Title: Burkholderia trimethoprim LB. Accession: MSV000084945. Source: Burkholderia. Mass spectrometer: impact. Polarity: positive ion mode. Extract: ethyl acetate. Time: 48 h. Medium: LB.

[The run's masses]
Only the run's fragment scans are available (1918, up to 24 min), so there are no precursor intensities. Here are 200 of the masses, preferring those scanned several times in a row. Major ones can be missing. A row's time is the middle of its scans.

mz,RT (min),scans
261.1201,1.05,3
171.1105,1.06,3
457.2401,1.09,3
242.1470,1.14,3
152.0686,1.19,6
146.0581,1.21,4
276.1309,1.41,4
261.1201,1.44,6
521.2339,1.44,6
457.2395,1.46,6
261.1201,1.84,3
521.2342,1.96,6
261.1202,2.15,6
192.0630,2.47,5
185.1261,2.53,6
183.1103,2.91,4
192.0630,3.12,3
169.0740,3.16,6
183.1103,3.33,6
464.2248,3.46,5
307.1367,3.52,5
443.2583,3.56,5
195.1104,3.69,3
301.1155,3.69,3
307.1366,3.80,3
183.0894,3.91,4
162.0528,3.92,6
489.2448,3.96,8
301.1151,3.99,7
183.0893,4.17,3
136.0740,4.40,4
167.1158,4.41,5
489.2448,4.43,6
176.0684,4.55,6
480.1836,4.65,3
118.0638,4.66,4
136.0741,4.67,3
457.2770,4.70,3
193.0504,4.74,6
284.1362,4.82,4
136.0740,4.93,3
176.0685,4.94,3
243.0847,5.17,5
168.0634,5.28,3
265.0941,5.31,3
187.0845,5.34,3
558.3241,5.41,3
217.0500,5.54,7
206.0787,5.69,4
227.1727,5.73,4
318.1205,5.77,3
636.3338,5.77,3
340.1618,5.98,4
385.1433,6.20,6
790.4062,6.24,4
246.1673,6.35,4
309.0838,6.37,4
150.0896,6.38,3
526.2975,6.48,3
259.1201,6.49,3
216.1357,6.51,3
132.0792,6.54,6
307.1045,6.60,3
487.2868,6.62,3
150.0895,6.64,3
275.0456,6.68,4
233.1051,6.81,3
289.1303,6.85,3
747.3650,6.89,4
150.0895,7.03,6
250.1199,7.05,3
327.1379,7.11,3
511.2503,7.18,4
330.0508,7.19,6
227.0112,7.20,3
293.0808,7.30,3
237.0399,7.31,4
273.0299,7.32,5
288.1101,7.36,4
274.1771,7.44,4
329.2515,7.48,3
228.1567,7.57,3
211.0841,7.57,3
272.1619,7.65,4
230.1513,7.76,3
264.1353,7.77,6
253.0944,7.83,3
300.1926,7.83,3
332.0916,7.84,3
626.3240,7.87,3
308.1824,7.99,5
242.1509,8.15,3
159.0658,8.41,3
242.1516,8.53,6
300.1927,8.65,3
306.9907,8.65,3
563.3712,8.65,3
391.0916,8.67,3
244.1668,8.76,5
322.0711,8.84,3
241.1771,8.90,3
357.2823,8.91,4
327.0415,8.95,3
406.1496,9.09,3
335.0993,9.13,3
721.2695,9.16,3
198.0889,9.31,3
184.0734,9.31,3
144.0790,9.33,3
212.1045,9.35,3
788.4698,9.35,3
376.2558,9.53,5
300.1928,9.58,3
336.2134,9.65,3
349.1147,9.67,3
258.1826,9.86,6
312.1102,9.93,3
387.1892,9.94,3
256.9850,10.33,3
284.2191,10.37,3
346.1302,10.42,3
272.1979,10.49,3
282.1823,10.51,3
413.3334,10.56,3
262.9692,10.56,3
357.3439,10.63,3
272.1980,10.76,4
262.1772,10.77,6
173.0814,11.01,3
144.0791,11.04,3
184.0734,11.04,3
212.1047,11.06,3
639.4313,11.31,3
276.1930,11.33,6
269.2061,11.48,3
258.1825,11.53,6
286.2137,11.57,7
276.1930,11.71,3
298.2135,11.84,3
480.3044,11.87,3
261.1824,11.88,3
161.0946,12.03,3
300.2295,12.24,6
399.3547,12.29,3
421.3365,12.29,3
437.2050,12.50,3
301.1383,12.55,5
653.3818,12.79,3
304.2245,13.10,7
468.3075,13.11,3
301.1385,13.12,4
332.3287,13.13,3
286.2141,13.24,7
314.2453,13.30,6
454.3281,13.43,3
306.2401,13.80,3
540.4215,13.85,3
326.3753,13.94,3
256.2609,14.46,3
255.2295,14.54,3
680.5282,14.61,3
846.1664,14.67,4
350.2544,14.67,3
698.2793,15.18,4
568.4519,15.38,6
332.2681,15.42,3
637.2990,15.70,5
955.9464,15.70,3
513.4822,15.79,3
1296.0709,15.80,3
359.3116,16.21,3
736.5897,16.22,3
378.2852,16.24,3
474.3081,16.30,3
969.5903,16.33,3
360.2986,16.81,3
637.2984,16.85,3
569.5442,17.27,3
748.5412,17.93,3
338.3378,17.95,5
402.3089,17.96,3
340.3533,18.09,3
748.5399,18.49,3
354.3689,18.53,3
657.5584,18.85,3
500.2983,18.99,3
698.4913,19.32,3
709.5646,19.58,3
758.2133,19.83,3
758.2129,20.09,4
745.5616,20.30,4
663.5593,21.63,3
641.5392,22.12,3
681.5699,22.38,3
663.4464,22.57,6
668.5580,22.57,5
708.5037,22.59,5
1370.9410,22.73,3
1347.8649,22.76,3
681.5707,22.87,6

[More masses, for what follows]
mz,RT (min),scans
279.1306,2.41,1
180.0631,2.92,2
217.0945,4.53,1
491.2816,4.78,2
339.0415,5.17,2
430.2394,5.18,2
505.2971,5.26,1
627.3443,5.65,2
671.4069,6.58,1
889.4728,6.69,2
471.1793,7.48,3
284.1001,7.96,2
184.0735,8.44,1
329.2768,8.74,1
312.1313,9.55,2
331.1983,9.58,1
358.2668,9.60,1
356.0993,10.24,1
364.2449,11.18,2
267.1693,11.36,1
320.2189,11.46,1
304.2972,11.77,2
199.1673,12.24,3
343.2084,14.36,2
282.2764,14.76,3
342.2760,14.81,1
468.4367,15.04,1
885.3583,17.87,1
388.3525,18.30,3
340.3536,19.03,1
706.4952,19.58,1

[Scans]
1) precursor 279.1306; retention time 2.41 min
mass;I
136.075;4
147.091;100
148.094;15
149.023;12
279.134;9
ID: Likely alpha-ribazole, Cc1cc2ncn(C3OC(CO)C(O)C3O)c2cc1C (C14H18N2O4, [M+H]+). Confidence 0.80. Likely class: Nucleoside and nucleotide analogues.
Peaks:
136.075 C8H10NO+
147.091 C9H11N2+ (piece *n1cnc2cc(C)c(C)cc21)
149.023 C8H5O3+
279.134 precursor
Candidates for C14H18N2O4 [M+H]+, with the chance of each:
alpha-ribazole, Cc1cc2ncn(C3OC(CO)C(O)C3O)c2cc1C, p=0.80
something else, p=0.20

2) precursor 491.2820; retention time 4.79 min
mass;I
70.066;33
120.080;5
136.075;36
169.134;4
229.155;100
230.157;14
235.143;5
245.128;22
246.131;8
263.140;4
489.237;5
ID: [M+H]+ of C25H38N4O6; a weak lead is tyrosyl-l-valyl-l-prolyl-l-leucine, CC(C)CC(NC(=O)C1CCCN1C(=O)C(NC(=O)C(N)Cc1ccc(O)cc1)C(C)C)C(=O)O or something close to it. Confidence 0.52.
Peaks:
70.066 C4H8N+
120.080 C8H10N+
136.075 C8H10NO+
169.134 C9H17N2O+
229.155 C11H21N2O3+
235.143 C13H19N2O2+
245.128 C14H17N2O2+
Candidates for C25H38N4O6 [M+H]+, with the chance of each:
tyrosyl-l-valyl-l-prolyl-l-leucine, CC(C)CC(NC(=O)C1CCCN1C(=O)C(NC(=O)C(N)Cc1ccc(O)cc1)C(C)C)C(=O)O, p=0.38
CCC(C)C(NC(=O)C1CCCN1C(=O)C(NC(=O)C(N)Cc1ccc(O)cc1)C(C)C)C(=O)O (in silico), p=0.04
something else, p=0.58

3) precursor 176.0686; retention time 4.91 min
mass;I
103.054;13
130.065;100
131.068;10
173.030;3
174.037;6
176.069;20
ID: Likely Indole-3-acetic acid, O=C(O)Cc1c[nH]c2ccccc12 (C10H9NO2, [M+H]+). Confidence 0.71.
Peaks:
103.054 C8H7+
130.065 C9H8N+ indolylmethyl (quinolinium)
176.069 precursor
Candidates for C10H9NO2 [M+H]+, with the chance of each:
Indole-3-acetic acid, O=C(O)Cc1c[nH]c2ccccc12, p=0.71
something else, p=0.29

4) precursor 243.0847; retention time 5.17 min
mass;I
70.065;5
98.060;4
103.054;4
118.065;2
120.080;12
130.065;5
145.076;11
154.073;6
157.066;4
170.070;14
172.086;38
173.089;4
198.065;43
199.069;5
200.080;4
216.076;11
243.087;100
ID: C12H10N4O2, seen as [M+H]+; assigned to lumichrome, Cc1cc2nc3[nH]c(=O)[nH]c(=O)c3nc2cc1C. Confidence 0.91.
Peaks:
103.054 C8H7+
118.065 C8H8N+
130.065 C9H8N+
145.076 C9H9N2+
172.086 C10H10N3+
198.065 C11H8N3O+
216.076 C11H10N3O2+
243.087 precursor
Candidates for C12H10N4O2 [M+H]+, with the chance of each:
lumichrome, Cc1cc2nc3[nH]c(=O)[nH]c(=O)c3nc2cc1C, p=0.91
something else, p=0.09

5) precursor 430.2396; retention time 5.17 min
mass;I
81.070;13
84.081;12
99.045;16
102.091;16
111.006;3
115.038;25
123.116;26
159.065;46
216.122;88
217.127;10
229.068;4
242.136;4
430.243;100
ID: Likely COC(=O)CCC(=O)OCCN1C(C)(C)CC(OC(=O)CCC(=O)OC)CC1(C)C (C21H35NO8, [M+H]+). Confidence 0.78. Likely class: Carboxylic acids and derivatives.
Peaks:
81.070 C6H9+
84.081 C5H10N+ tetrahydropyridinium (piperidine type)
99.045 C5H7O2+
102.091 C5H12NO+
115.038 C5H7O3+ (piece *C(=O)CCC(=O)OC)
123.116 C9H15+
159.065 C7H11O4+ (piece *CCOC(=O)CCC(=O)OC)
216.122 C10H18NO4+
430.243 precursor
Candidates for C21H35NO8 [M+H]+, with the chance of each:
COC(=O)CCC(=O)OCCN1C(C)(C)CC(OC(=O)CCC(=O)OC)CC1(C)C, p=0.78
something else, p=0.22

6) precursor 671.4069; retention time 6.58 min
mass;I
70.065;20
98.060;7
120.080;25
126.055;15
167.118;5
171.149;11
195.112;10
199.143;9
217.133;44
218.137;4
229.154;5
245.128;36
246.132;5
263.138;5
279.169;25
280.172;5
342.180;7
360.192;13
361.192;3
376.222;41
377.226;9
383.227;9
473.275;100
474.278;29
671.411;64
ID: [M+H]+ of C35H54N6O7; a weak lead is CC(C)CC(NC(=O)C(Cc1ccccc1)NC(=O)C1CCCN1C(=O)C1CCCN1C(=O)C(NC(=O)C(N)C(C)C)C(C)C)C(=O)O or something close to it. Confidence 0.57.
Peaks:
70.065 C4H8N+
98.060 C5H8NO+
120.080 C8H10N+
126.055 C6H8NO2+
167.118 C9H15N2O+
171.149 C9H19N2O+
195.112 C10H15N2O2+
199.143 C10H19N2O2+
217.133 C13H17N2O+
229.154 C11H21N2O3+
245.128 C14H17N2O2+
263.138 C14H19N2O3+
342.180 C19H24N3O3+
360.192 C19H26N3O4+
376.222 C20H30N3O4+
383.227 C18H31N4O5+
473.275 C25H37N4O5+
671.411 precursor

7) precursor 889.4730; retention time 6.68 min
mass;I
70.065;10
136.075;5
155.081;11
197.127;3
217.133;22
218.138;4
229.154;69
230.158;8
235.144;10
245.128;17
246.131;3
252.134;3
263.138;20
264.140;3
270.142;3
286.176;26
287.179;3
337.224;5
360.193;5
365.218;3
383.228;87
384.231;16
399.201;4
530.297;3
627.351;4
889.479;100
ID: [M+H]+ of C46H64N8O10; a weak lead is CCC(C)C(NC(=O)C1CCCN1C(=O)CNC(=O)C1CCCN1C(=O)C(Cc1ccccc1)NC(=O)C1CCCN1C(=O)C(Cc1ccc(O)cc1)NC(=O)C(N)C(C)C)C(=O)O or something close to it. Confidence 0.51.
Peaks:
70.065 C4H8N+
136.075 C8H10NO+
155.081 C7H11N2O2+
217.133 C13H17N2O+
229.154 C11H21N2O3+
235.144 C13H19N2O2+
245.128 C14H17N2O2+
263.138 C14H19N2O3+
286.176 C13H24N3O4+
360.193 C20H22N7+
889.479 precursor
Candidates for C46H64N8O10 [M+H]+, with the chance of each:
CCC(C)C(NC(=O)C1CCCN1C(=O)CNC(=O)C1CCCN1C(=O)C(Cc1ccccc1)NC(=O)C1CCCN1C(=O)C(Cc1ccc(O)cc1)NC(=O)C(N)C(C)C)C(=O)O, p=0.38
something else, p=0.62

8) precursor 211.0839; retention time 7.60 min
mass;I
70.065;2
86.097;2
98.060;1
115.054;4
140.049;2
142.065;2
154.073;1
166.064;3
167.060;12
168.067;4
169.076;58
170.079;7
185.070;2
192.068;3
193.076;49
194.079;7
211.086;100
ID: C13H10N2O, seen as [M+H]+; assigned to 1-acetyl beta carboline, CC(=O)c1nccc2c1[nH]c1ccccc12. Confidence 0.94. Likely class: Harmala alkaloids.
Peaks:
115.054 C9H7+
166.064 C12H8N+
167.060 C11H7N2+
169.076 C11H9N2+
193.076 C13H9N2+
211.086 precursor
Candidates for C13H10N2O [M+H]+, with the chance of each:
1-acetyl beta carboline, CC(=O)c1nccc2c1[nH]c1ccccc12, p=0.94
something else, p=0.06

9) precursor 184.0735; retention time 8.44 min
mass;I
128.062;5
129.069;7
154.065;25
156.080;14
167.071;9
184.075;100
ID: Tentatively Phenoxazine, c1ccc2c(c1)Nc1ccccc1O2 (C12H9NO, [M+H]+). A better scan would help confirm this. Confidence 0.64.
Peaks:
128.062 C10H8+•
129.069 C10H9+
154.065 C11H8N+
156.080 C11H10N+
184.075 precursor
Candidates for C12H9NO [M+H]+, with the chance of each:
Phenoxazine, c1ccc2c(c1)Nc1ccccc1O2, p=0.64
something else, p=0.36

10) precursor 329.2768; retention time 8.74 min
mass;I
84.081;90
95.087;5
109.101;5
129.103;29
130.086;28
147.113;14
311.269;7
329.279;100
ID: [M+H]+ of C18H36N2O3; a weak lead is Lauroyl Lysine, CCCCCCCCCCCC(=O)NCCCCC(N)C(=O)O or something close to it. Confidence 0.63. Likely class: Carboxylic acids and derivatives.
Peaks:
84.081 C5H10N+
109.101 C8H13+
129.103 C6H13N2O+
130.086 C6H12NO2+
147.113 C6H15N2O2+
311.269 C18H35N2O2+
329.279 precursor

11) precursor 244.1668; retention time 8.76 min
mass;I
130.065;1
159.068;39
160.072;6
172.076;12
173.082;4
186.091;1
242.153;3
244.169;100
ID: C16H21NO, seen as [M+H]+; assigned to HHQ, CCCCCCCc1cc(=O)c2ccccc2[nH]1. Confidence 1.00. Likely class: Quinolines and derivatives.
Peaks:
159.068 C10H9NO+•
172.076 C11H10NO+ (piece *CCc1cc(=O)c2ccccc2[nH]1)
244.169 precursor
Candidates for C16H21NO [M+H]+, with the chance of each:
HHQ, CCCCCCCc1cc(=O)c2ccccc2[nH]1, p=1.00
something else, p=0.00

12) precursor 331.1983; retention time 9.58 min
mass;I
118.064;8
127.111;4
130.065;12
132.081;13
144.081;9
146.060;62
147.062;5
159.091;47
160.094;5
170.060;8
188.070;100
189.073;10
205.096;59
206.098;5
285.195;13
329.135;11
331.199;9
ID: Likely Trp-C8:0, CCCCCCCC(=O)NC(Cc1c[nH]c2ccccc12)C(=O)O (C19H26N2O3, [M+H]+). Confidence 0.88.
Peaks:
118.064 C8H8N+ (piece *c1c[nH]c2ccccc12)
130.065 C9H8N+ indolylmethyl (quinolinium)
132.081 C9H10N+ (piece *Cc1c[nH]c2ccccc12)
144.081 C10H10N+
146.060 C9H8NO+
159.091 C10H11N2+ tryptophan immonium
170.060 C11H8NO+
188.070 C11H10NO2+ (piece *C(Cc1c[nH]c2ccccc12)C(=O)O)
205.096 C11H13N2O2+ (piece *NC(Cc1c[nH]c2ccccc12)C(=O)O)
285.195 C18H25N2O+
331.199 precursor
Candidates for C19H26N2O3 [M+H]+, with the chance of each:
Trp-C8:0, CCCCCCCC(=O)NC(Cc1c[nH]c2ccccc12)C(=O)O, p=0.88
something else, p=0.12

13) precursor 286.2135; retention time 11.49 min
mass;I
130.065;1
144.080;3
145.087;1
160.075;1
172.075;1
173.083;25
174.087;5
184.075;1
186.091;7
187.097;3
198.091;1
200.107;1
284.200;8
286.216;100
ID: Likely HMNQ, CCCCCCCCCc1[nH]c2ccccc2c(=O)c1C (C19H27NO, [M+H]+). Confidence 0.81.
Peaks:
144.080 C10H10N+
173.083 C11H11NO+•
186.091 C12H12NO+ (piece *CCc1[nH]c2ccccc2c(=O)c1C)
200.107 C13H14NO+ (piece *CCCc1[nH]c2ccccc2c(=O)c1C)
286.216 precursor
Candidates for C19H27NO [M+H]+, with the chance of each:
HMNQ, CCCCCCCCCc1[nH]c2ccccc2c(=O)c1C, p=0.81
something else, p=0.19

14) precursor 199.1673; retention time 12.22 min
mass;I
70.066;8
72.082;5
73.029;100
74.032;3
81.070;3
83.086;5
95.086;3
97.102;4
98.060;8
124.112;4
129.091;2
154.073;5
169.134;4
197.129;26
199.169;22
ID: Likely the lipid FA 12:1 (C12H22O2, [M+H]+). Confidence 0.85.
Peaks:
73.029 C3H5O2+
83.086 C6H11+
199.169 precursor

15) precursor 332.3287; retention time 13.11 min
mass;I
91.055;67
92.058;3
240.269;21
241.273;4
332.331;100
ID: Benzyl-dimethyl-tetradecylammonium, CCCCCCCCCCCCCC[N+](C)(C)Cc1ccccc1 or a close isomer (C23H42N, [M]+). Confidence 0.94.
Peaks:
91.055 C7H7+
240.269 C16H34N+
332.331 precursor

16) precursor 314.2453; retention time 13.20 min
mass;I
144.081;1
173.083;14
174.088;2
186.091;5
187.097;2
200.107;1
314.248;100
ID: [M+H]+ of C21H31NO; a weak lead is 3-methyl-2-undecyl-1H-quinolin-4-one, CCCCCCCCCCCc1[nH]c2ccccc2c(=O)c1C or something close to it. Confidence 0.60.
Peaks:
144.081 C10H10N+
173.083 C11H11NO+•
186.091 C12H12NO+
200.107 C13H14NO+
314.248 precursor

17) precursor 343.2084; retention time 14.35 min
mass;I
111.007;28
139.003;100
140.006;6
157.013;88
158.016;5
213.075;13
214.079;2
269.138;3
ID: [M+H]+ of C18H30O6; a weak lead is tributyl (Z)-prop-1-ene-1,2,3-tricarboxylate, CCCCOC(=O)C=C(CC(=O)OCCCC)C(=O)OCCCC or something close to it. Confidence 0.52.
Peaks:
111.007 C5H3O3+
157.013 C6H5O5+
213.075 C10H13O5+

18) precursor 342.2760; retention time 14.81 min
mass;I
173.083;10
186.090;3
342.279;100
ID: [M+H]+ of C23H35NO; a weak lead is Dihydroevocarpine, CCCCCCCCCCCCCc1cc(=O)c2ccccc2n1C or something close to it. Confidence 0.68.
Peaks:
173.083 C11H11NO+•
186.090 C12H12NO+
342.279 precursor
Candidates for C23H35NO [M+H]+, with the chance of each:
Dihydroevocarpine, CCCCCCCCCCCCCc1cc(=O)c2ccccc2n1C, p=0.37
something else, p=0.63

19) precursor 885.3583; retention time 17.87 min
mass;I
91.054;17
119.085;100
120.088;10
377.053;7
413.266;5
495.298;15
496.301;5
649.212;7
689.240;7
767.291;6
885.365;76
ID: Tentatively CC(C)(c1ccccc1)c1ccc(OP2(=O)OCC3(CO2)COP(=O)(Oc2ccc(C(C)(C)c4ccccc4)cc2C(C)(C)c2ccccc2)OC3)c(C(C)(C)c2ccccc2)c1 (C53H58O8P2, [M+H]+). A better scan would help confirm this. Confidence 0.52.
Peaks:
91.054 C7H7+
119.085 C9H11+
377.053 C14H19O8P2+
689.240 C38H43O8P2+
885.365 precursor
Candidates for C53H58O8P2 [M+H]+, with the chance of each:
CC(C)(c1ccccc1)c1ccc(OP2(=O)OCC3(CO2)COP(=O)(Oc2ccc(C(C)(C)c4ccccc4)cc2C(C)(C)c2ccccc2)OC3)c(C(C)(C)c2ccccc2)c1, p=0.52
something else, p=0.48

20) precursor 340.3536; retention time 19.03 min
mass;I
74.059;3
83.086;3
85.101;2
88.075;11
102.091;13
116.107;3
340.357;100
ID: [M+H]+ of C22H45NO; a weak lead is Docosanamide, CCCCCCCCCCCCCCCCCCCCCC(N)=O or something close to it. Confidence 0.69.
Peaks:
74.059 C3H8NO+
83.086 C6H11+
85.101 C6H13+
88.075 C4H10NO+
102.091 C5H12NO+
116.107 C6H14NO+
340.357 precursor

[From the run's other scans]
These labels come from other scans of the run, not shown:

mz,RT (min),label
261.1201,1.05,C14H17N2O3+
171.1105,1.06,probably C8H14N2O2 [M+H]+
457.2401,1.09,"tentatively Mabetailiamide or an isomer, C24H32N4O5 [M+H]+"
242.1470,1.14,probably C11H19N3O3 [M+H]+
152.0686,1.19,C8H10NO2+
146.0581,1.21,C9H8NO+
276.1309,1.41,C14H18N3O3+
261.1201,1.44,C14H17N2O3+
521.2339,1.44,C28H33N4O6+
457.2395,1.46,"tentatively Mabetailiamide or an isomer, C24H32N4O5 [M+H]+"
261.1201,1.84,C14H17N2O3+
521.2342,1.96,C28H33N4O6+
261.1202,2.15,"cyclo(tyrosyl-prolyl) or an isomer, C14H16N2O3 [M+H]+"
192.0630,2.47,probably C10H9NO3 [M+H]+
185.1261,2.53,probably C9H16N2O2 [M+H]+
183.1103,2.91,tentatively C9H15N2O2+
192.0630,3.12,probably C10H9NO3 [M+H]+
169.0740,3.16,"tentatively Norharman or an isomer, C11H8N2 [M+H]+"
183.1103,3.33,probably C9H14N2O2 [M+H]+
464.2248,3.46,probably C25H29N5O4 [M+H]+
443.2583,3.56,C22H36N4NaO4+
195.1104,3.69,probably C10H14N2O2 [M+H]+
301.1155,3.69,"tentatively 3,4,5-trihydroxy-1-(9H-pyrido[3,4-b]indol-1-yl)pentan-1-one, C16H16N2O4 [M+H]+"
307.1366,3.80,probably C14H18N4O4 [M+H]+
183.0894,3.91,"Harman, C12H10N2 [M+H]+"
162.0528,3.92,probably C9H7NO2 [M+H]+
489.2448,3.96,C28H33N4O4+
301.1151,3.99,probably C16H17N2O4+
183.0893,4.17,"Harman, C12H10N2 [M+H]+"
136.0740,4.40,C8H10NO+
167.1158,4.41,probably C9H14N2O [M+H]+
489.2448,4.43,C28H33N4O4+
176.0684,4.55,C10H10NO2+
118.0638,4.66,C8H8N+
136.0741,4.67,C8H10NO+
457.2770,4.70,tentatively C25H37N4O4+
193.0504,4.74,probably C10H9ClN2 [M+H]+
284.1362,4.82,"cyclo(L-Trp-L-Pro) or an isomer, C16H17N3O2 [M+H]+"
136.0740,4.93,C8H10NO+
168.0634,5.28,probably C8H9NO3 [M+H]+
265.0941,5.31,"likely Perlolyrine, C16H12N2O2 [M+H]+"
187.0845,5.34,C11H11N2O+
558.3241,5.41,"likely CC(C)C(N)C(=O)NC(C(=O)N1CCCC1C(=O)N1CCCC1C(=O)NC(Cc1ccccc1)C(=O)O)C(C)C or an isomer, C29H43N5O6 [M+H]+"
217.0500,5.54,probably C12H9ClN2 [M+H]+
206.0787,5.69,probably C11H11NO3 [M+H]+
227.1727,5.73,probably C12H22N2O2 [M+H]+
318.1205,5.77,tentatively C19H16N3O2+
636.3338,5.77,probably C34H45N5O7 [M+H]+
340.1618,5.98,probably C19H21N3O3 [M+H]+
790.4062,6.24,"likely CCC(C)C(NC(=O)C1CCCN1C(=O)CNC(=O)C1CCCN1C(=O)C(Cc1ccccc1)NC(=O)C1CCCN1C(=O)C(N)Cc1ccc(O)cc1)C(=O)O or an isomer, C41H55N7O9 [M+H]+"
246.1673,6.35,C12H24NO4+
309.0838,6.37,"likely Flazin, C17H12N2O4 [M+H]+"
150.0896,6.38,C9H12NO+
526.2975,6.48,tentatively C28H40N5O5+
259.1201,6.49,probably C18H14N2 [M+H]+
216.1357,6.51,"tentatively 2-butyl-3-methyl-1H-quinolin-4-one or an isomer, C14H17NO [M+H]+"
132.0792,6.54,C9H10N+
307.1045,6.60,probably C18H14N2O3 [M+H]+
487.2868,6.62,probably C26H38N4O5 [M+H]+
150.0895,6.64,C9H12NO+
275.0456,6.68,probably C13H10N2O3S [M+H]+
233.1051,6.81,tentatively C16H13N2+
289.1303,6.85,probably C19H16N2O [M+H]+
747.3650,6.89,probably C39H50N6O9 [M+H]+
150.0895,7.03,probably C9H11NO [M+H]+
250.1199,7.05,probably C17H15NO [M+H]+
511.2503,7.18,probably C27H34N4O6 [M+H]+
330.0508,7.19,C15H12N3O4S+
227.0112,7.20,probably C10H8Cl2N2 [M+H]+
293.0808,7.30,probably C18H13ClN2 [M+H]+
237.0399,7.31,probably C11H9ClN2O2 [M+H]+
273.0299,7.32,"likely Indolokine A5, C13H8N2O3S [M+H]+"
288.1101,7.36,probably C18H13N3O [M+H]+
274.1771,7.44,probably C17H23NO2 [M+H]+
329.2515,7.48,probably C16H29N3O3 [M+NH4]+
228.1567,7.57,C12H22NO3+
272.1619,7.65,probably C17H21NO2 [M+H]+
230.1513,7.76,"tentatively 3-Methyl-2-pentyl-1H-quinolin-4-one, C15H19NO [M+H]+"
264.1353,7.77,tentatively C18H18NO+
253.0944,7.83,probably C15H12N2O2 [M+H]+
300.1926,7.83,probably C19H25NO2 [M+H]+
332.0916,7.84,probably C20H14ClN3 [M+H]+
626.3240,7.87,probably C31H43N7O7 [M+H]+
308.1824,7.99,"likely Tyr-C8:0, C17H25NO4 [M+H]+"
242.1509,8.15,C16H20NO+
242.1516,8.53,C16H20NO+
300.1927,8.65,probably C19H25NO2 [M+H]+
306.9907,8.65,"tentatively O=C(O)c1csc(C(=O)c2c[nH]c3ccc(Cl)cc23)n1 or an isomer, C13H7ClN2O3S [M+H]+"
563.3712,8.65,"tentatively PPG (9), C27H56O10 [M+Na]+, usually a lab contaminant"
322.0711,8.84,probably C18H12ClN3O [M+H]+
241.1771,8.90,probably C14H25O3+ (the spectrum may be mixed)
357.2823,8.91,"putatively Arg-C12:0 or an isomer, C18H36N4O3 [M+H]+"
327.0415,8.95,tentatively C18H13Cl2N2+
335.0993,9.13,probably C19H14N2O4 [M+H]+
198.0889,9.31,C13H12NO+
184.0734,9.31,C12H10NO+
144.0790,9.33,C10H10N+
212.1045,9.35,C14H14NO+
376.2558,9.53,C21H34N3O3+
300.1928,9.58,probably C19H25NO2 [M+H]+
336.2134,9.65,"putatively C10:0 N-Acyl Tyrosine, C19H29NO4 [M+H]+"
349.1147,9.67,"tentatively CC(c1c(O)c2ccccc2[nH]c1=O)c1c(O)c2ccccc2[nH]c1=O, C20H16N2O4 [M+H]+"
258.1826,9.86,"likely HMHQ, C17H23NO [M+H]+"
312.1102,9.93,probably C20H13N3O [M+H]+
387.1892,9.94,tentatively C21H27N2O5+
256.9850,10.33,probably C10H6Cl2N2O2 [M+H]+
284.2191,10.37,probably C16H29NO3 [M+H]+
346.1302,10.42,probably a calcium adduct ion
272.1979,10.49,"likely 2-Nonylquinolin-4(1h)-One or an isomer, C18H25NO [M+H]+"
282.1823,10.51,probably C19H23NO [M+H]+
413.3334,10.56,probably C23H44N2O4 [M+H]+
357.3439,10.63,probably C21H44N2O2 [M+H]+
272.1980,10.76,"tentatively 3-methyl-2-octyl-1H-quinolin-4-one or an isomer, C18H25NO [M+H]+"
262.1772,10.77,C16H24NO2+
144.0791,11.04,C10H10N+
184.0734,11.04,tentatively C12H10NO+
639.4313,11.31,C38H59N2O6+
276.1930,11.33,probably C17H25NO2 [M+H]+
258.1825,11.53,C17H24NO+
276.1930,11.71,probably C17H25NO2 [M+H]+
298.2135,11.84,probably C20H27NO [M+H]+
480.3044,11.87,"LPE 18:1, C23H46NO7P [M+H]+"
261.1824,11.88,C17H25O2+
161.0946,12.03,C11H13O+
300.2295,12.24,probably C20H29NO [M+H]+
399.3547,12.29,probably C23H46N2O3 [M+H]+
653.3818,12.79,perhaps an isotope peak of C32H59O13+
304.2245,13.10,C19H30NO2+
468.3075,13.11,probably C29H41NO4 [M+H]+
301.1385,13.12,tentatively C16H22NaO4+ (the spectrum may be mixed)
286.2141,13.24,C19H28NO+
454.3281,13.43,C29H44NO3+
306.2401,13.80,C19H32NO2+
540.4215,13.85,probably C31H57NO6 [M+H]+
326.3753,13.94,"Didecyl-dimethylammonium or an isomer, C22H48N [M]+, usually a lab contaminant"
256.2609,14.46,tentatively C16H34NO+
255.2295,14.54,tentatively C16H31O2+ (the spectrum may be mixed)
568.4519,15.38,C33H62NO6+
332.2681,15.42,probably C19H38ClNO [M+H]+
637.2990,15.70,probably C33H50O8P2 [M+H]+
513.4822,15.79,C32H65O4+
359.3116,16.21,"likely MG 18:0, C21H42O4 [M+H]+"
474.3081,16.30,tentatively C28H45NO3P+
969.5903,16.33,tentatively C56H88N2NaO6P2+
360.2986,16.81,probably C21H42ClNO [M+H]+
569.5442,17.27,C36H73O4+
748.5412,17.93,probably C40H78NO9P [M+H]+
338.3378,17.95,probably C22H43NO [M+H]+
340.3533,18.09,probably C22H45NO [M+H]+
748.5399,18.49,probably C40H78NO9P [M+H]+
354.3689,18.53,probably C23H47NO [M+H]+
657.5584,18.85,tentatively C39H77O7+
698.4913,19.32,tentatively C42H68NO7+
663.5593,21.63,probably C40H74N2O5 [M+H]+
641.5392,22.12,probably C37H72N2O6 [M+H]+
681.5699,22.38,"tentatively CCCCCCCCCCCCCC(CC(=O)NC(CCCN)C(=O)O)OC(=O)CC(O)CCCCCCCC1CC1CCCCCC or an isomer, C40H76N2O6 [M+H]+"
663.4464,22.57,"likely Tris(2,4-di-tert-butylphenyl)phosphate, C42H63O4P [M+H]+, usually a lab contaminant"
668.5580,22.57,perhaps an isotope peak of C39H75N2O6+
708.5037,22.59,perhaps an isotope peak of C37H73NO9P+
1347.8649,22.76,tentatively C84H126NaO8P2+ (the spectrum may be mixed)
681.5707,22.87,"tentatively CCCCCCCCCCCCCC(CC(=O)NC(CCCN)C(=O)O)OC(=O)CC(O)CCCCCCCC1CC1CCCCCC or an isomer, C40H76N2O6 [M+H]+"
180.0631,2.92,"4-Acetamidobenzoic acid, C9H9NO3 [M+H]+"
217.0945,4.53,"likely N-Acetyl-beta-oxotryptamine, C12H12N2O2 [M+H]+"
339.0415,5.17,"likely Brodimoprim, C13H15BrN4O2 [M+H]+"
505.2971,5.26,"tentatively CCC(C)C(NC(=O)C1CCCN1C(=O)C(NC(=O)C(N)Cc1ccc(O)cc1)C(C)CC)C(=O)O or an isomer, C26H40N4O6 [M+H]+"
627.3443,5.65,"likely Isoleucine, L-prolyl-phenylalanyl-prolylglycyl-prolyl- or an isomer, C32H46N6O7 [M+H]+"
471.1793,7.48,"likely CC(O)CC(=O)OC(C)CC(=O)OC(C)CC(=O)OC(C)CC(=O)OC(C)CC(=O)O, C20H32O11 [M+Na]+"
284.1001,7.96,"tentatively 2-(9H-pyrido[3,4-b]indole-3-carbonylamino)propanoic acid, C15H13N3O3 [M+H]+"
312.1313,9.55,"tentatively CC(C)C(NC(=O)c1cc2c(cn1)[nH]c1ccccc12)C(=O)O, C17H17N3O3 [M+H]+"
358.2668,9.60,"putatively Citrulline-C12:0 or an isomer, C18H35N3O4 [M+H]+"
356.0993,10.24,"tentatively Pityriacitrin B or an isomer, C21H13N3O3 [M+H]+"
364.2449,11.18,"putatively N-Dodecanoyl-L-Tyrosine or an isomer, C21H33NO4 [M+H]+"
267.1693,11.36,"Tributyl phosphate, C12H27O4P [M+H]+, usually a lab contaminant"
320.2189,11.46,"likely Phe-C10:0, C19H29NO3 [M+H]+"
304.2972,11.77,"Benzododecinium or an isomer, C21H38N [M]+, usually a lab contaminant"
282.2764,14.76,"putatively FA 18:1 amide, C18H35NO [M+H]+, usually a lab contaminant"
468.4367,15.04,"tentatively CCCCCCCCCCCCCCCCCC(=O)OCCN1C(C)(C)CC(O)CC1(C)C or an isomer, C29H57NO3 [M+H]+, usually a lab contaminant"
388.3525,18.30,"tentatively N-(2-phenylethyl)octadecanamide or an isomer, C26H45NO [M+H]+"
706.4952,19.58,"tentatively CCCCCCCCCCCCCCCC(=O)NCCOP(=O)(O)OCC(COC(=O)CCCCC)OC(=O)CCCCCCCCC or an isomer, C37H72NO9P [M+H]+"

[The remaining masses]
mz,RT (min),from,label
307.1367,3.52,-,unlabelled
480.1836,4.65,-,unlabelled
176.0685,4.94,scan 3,"likely Indole-3-acetic acid, C10H9NO2 [M+H]+"
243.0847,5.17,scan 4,"lumichrome, C12H10N4O2 [M+H]+"
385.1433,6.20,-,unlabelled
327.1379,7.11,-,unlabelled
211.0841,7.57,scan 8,"1-acetyl beta carboline, C13H10N2O [M+H]+"
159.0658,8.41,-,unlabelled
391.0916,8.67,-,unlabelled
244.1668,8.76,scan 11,"HHQ, C16H21NO [M+H]+"
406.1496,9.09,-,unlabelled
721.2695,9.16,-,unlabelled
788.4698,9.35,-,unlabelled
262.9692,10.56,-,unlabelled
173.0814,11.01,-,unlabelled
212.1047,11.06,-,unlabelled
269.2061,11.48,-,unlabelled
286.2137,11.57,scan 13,"likely HMNQ, C19H27NO [M+H]+"
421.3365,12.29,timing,probably [M+Na]+ of the molecule that gives 399.3547 (C23H46N2O3)
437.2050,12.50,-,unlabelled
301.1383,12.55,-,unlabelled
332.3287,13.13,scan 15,"Benzyl-dimethyl-tetradecylammonium or an isomer, C23H42N [M]+, usually a lab contaminant"
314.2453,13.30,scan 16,"tentatively 3-methyl-2-undecyl-1H-quinolin-4-one or an isomer, C21H31NO [M+H]+"
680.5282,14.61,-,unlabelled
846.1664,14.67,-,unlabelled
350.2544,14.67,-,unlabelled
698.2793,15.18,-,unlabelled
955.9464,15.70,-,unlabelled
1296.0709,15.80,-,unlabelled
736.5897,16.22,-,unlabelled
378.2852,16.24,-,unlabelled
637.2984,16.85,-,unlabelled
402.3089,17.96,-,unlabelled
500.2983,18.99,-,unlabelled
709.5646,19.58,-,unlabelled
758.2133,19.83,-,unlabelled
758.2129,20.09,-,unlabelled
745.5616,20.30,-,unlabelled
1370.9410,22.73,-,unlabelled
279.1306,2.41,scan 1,"likely alpha-ribazole, C14H18N2O4 [M+H]+"
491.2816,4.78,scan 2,"tentatively tyrosyl-l-valyl-l-prolyl-l-leucine or an isomer, C25H38N4O6 [M+H]+"
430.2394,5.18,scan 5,"likely COC(=O)CCC(=O)OCCN1C(C)(C)CC(OC(=O)CCC(=O)OC)CC1(C)C, C21H35NO8 [M+H]+, usually a lab contaminant"
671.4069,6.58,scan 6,"tentatively CC(C)CC(NC(=O)C(Cc1ccccc1)NC(=O)C1CCCN1C(=O)C1CCCN1C(=O)C(NC(=O)C(N)C(C)C)C(C)C)C(=O)O or an isomer, C35H54N6O7 [M+H]+"
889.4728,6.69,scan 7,"tentatively CCC(C)C(NC(=O)C1CCCN1C(=O)CNC(=O)C1CCCN1C(=O)C(Cc1ccccc1)NC(=O)C1CCCN1C(=O)C(Cc1ccc(O)cc1)NC(=O)C(N)C(C)C)C(=O)O or an isomer, C46H64N8O10 [M+H]+"
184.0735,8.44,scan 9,"tentatively Phenoxazine, C12H9NO [M+H]+"
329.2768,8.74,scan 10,"tentatively Lauroyl Lysine or an isomer, C18H36N2O3 [M+H]+"
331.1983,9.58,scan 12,"likely Trp-C8:0, C19H26N2O3 [M+H]+"
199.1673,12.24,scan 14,"likely FA 12:1, C12H22O2 [M+H]+"
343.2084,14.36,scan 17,"tentatively tributyl (Z)-prop-1-ene-1,2,3-tricarboxylate or an isomer, C18H30O6 [M+H]+, usually a lab contaminant"
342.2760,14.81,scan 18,"tentatively Dihydroevocarpine or an isomer, C23H35NO [M+H]+"
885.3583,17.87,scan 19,"tentatively CC(C)(c1ccccc1)c1ccc(OP2(=O)OCC3(CO2)COP(=O)(Oc2ccc(C(C)(C)c4ccccc4)cc2C(C)(C)c2ccccc2)OC3)c(C(C)(C)c2ccccc2)c1, C53H58O8P2 [M+H]+, usually a lab contaminant"
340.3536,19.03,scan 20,"tentatively Docosanamide or an isomer, C22H45NO [M+H]+, usually a lab contaminant"

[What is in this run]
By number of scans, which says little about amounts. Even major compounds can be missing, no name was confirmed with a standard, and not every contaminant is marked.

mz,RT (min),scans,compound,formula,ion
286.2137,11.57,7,likely HMNQ,C19H27NO,[M+H]+
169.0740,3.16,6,tentatively Norharman or an isomer,C11H8N2,[M+H]+
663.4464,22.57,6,"likely Tris(2,4-di-tert-butylphenyl)phosphate, usually a lab contaminant",C42H63O4P,[M+H]+
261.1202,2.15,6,cyclo(tyrosyl-prolyl) or an isomer,C14H16N2O3,[M+H]+
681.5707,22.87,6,tentatively CCCCCCCCCCCCCC(CC(=O)NC(CCCN)C(=O)O)OC(=O)CC(O)CCCCCCCC1CC1CCCCCC or an isomer,C40H76N2O6,[M+H]+
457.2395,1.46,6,tentatively Mabetailiamide or an isomer,C24H32N4O5,[M+H]+
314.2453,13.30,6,tentatively 3-methyl-2-undecyl-1H-quinolin-4-one or an isomer,C21H31NO,[M+H]+
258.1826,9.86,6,likely HMHQ,C17H23NO,[M+H]+
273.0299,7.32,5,likely Indolokine A5,C13H8N2O3S,[M+H]+
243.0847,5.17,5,lumichrome,C12H10N4O2,[M+H]+
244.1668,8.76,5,HHQ,C16H21NO,[M+H]+
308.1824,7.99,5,likely Tyr-C8:0,C17H25NO4,[M+H]+
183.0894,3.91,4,Harman,C12H10N2,[M+H]+
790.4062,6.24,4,likely CCC(C)C(NC(=O)C1CCCN1C(=O)CNC(=O)C1CCCN1C(=O)C(Cc1ccccc1)NC(=O)C1CCCN1C(=O)C(N)Cc1ccc(O)cc1)C(=O)O or an isomer,C41H55N7O9,[M+H]+
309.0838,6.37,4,likely Flazin,C17H12N2O4,[M+H]+
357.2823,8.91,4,putatively Arg-C12:0 or an isomer,C18H36N4O3,[M+H]+
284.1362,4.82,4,cyclo(L-Trp-L-Pro) or an isomer,C16H17N3O2,[M+H]+
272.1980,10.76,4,tentatively 3-methyl-2-octyl-1H-quinolin-4-one or an isomer,C18H25NO,[M+H]+
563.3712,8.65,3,"tentatively PPG (9), usually a lab contaminant",C27H56O10,[M+Na]+
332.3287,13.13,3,"Benzyl-dimethyl-tetradecylammonium or an isomer, usually a lab contaminant",C23H42N,[M]+
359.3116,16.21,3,likely MG 18:0,C21H42O4,[M+H]+
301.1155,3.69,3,"tentatively 3,4,5-trihydroxy-1-(9H-pyrido[3,4-b]indol-1-yl)pentan-1-one",C16H16N2O4,[M+H]+
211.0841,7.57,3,1-acetyl beta carboline,C13H10N2O,[M+H]+
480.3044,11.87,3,LPE 18:1,C23H46NO7P,[M+H]+
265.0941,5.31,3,likely Perlolyrine,C16H12N2O2,[M+H]+
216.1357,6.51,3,tentatively 2-butyl-3-methyl-1H-quinolin-4-one or an isomer,C14H17NO,[M+H]+
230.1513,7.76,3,tentatively 3-Methyl-2-pentyl-1H-quinolin-4-one,C15H19NO,[M+H]+
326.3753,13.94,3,"Didecyl-dimethylammonium or an isomer, usually a lab contaminant",C22H48N,[M]+
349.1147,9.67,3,tentatively CC(c1c(O)c2ccccc2[nH]c1=O)c1c(O)c2ccccc2[nH]c1=O,C20H16N2O4,[M+H]+
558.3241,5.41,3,likely CC(C)C(N)C(=O)NC(C(=O)N1CCCC1C(=O)N1CCCC1C(=O)NC(Cc1ccccc1)C(=O)O)C(C)C or an isomer,C29H43N5O6,[M+H]+
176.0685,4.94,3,likely Indole-3-acetic acid,C10H9NO2,[M+H]+
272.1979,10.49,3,likely 2-Nonylquinolin-4(1h)-One or an isomer,C18H25NO,[M+H]+
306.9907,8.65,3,tentatively O=C(O)c1csc(C(=O)c2c[nH]c3ccc(Cl)cc23)n1 or an isomer,C13H7ClN2O3S,[M+H]+
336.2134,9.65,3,putatively C10:0 N-Acyl Tyrosine,C19H29NO4,[M+H]+
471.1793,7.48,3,likely CC(O)CC(=O)OC(C)CC(=O)OC(C)CC(=O)OC(C)CC(=O)OC(C)CC(=O)O,C20H32O11,[M+Na]+
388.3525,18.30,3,tentatively N-(2-phenylethyl)octadecanamide or an isomer,C26H45NO,[M+H]+
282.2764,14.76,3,"putatively FA 18:1 amide, usually a lab contaminant",C18H35NO,[M+H]+
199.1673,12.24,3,likely FA 12:1,C12H22O2,[M+H]+
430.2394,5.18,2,"likely COC(=O)CCC(=O)OCCN1C(C)(C)CC(OC(=O)CCC(=O)OC)CC1(C)C, usually a lab contaminant",C21H35NO8,[M+H]+
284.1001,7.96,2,"tentatively 2-(9H-pyrido[3,4-b]indole-3-carbonylamino)propanoic acid",C15H13N3O3,[M+H]+
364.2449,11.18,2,putatively N-Dodecanoyl-L-Tyrosine or an isomer,C21H33NO4,[M+H]+
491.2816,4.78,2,tentatively tyrosyl-l-valyl-l-prolyl-l-leucine or an isomer,C25H38N4O6,[M+H]+
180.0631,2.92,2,4-Acetamidobenzoic acid,C9H9NO3,[M+H]+
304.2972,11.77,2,"Benzododecinium or an isomer, usually a lab contaminant",C21H38N,[M]+
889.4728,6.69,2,tentatively CCC(C)C(NC(=O)C1CCCN1C(=O)CNC(=O)C1CCCN1C(=O)C(Cc1ccccc1)NC(=O)C1CCCN1C(=O)C(Cc1ccc(O)cc1)NC(=O)C(N)C(C)C)C(=O)O or an isomer,C46H64N8O10,[M+H]+
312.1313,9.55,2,tentatively CC(C)C(NC(=O)c1cc2c(cn1)[nH]c1ccccc12)C(=O)O,C17H17N3O3,[M+H]+
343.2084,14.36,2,"tentatively tributyl (Z)-prop-1-ene-1,2,3-tricarboxylate or an isomer, usually a lab contaminant",C18H30O6,[M+H]+
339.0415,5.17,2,likely Brodimoprim,C13H15BrN4O2,[M+H]+
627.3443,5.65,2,"likely Isoleucine, L-prolyl-phenylalanyl-prolylglycyl-prolyl- or an isomer",C32H46N6O7,[M+H]+
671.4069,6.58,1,tentatively CC(C)CC(NC(=O)C(Cc1ccccc1)NC(=O)C1CCCN1C(=O)C1CCCN1C(=O)C(NC(=O)C(N)C(C)C)C(C)C)C(=O)O or an isomer,C35H54N6O7,[M+H]+
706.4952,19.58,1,tentatively CCCCCCCCCCCCCCCC(=O)NCCOP(=O)(O)OCC(COC(=O)CCCCC)OC(=O)CCCCCCCCC or an isomer,C37H72NO9P,[M+H]+
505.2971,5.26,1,tentatively CCC(C)C(NC(=O)C1CCCN1C(=O)C(NC(=O)C(N)Cc1ccc(O)cc1)C(C)CC)C(=O)O or an isomer,C26H40N4O6,[M+H]+
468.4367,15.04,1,"tentatively CCCCCCCCCCCCCCCCCC(=O)OCCN1C(C)(C)CC(O)CC1(C)C or an isomer, usually a lab contaminant",C29H57NO3,[M+H]+
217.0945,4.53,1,likely N-Acetyl-beta-oxotryptamine,C12H12N2O2,[M+H]+
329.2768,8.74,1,tentatively Lauroyl Lysine or an isomer,C18H36N2O3,[M+H]+
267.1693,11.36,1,"Tributyl phosphate, usually a lab contaminant",C12H27O4P,[M+H]+
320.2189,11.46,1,likely Phe-C10:0,C19H29NO3,[M+H]+
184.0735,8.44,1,tentatively Phenoxazine,C12H9NO,[M+H]+
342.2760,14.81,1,tentatively Dihydroevocarpine or an isomer,C23H35NO,[M+H]+
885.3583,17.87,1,"tentatively CC(C)(c1ccccc1)c1ccc(OP2(=O)OCC3(CO2)COP(=O)(Oc2ccc(C(C)(C)c4ccccc4)cc2C(C)(C)c2ccccc2)OC3)c(C(C)(C)c2ccccc2)c1, usually a lab contaminant",C53H58O8P2,[M+H]+
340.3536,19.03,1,"tentatively Docosanamide or an isomer, usually a lab contaminant",C22H45NO,[M+H]+
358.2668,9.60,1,putatively Citrulline-C12:0 or an isomer,C18H35N3O4,[M+H]+
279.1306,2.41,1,likely alpha-ribazole,C14H18N2O4,[M+H]+
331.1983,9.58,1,likely Trp-C8:0,C19H26N2O3,[M+H]+
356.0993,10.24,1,tentatively Pityriacitrin B or an isomer,C21H13N3O3,[M+H]+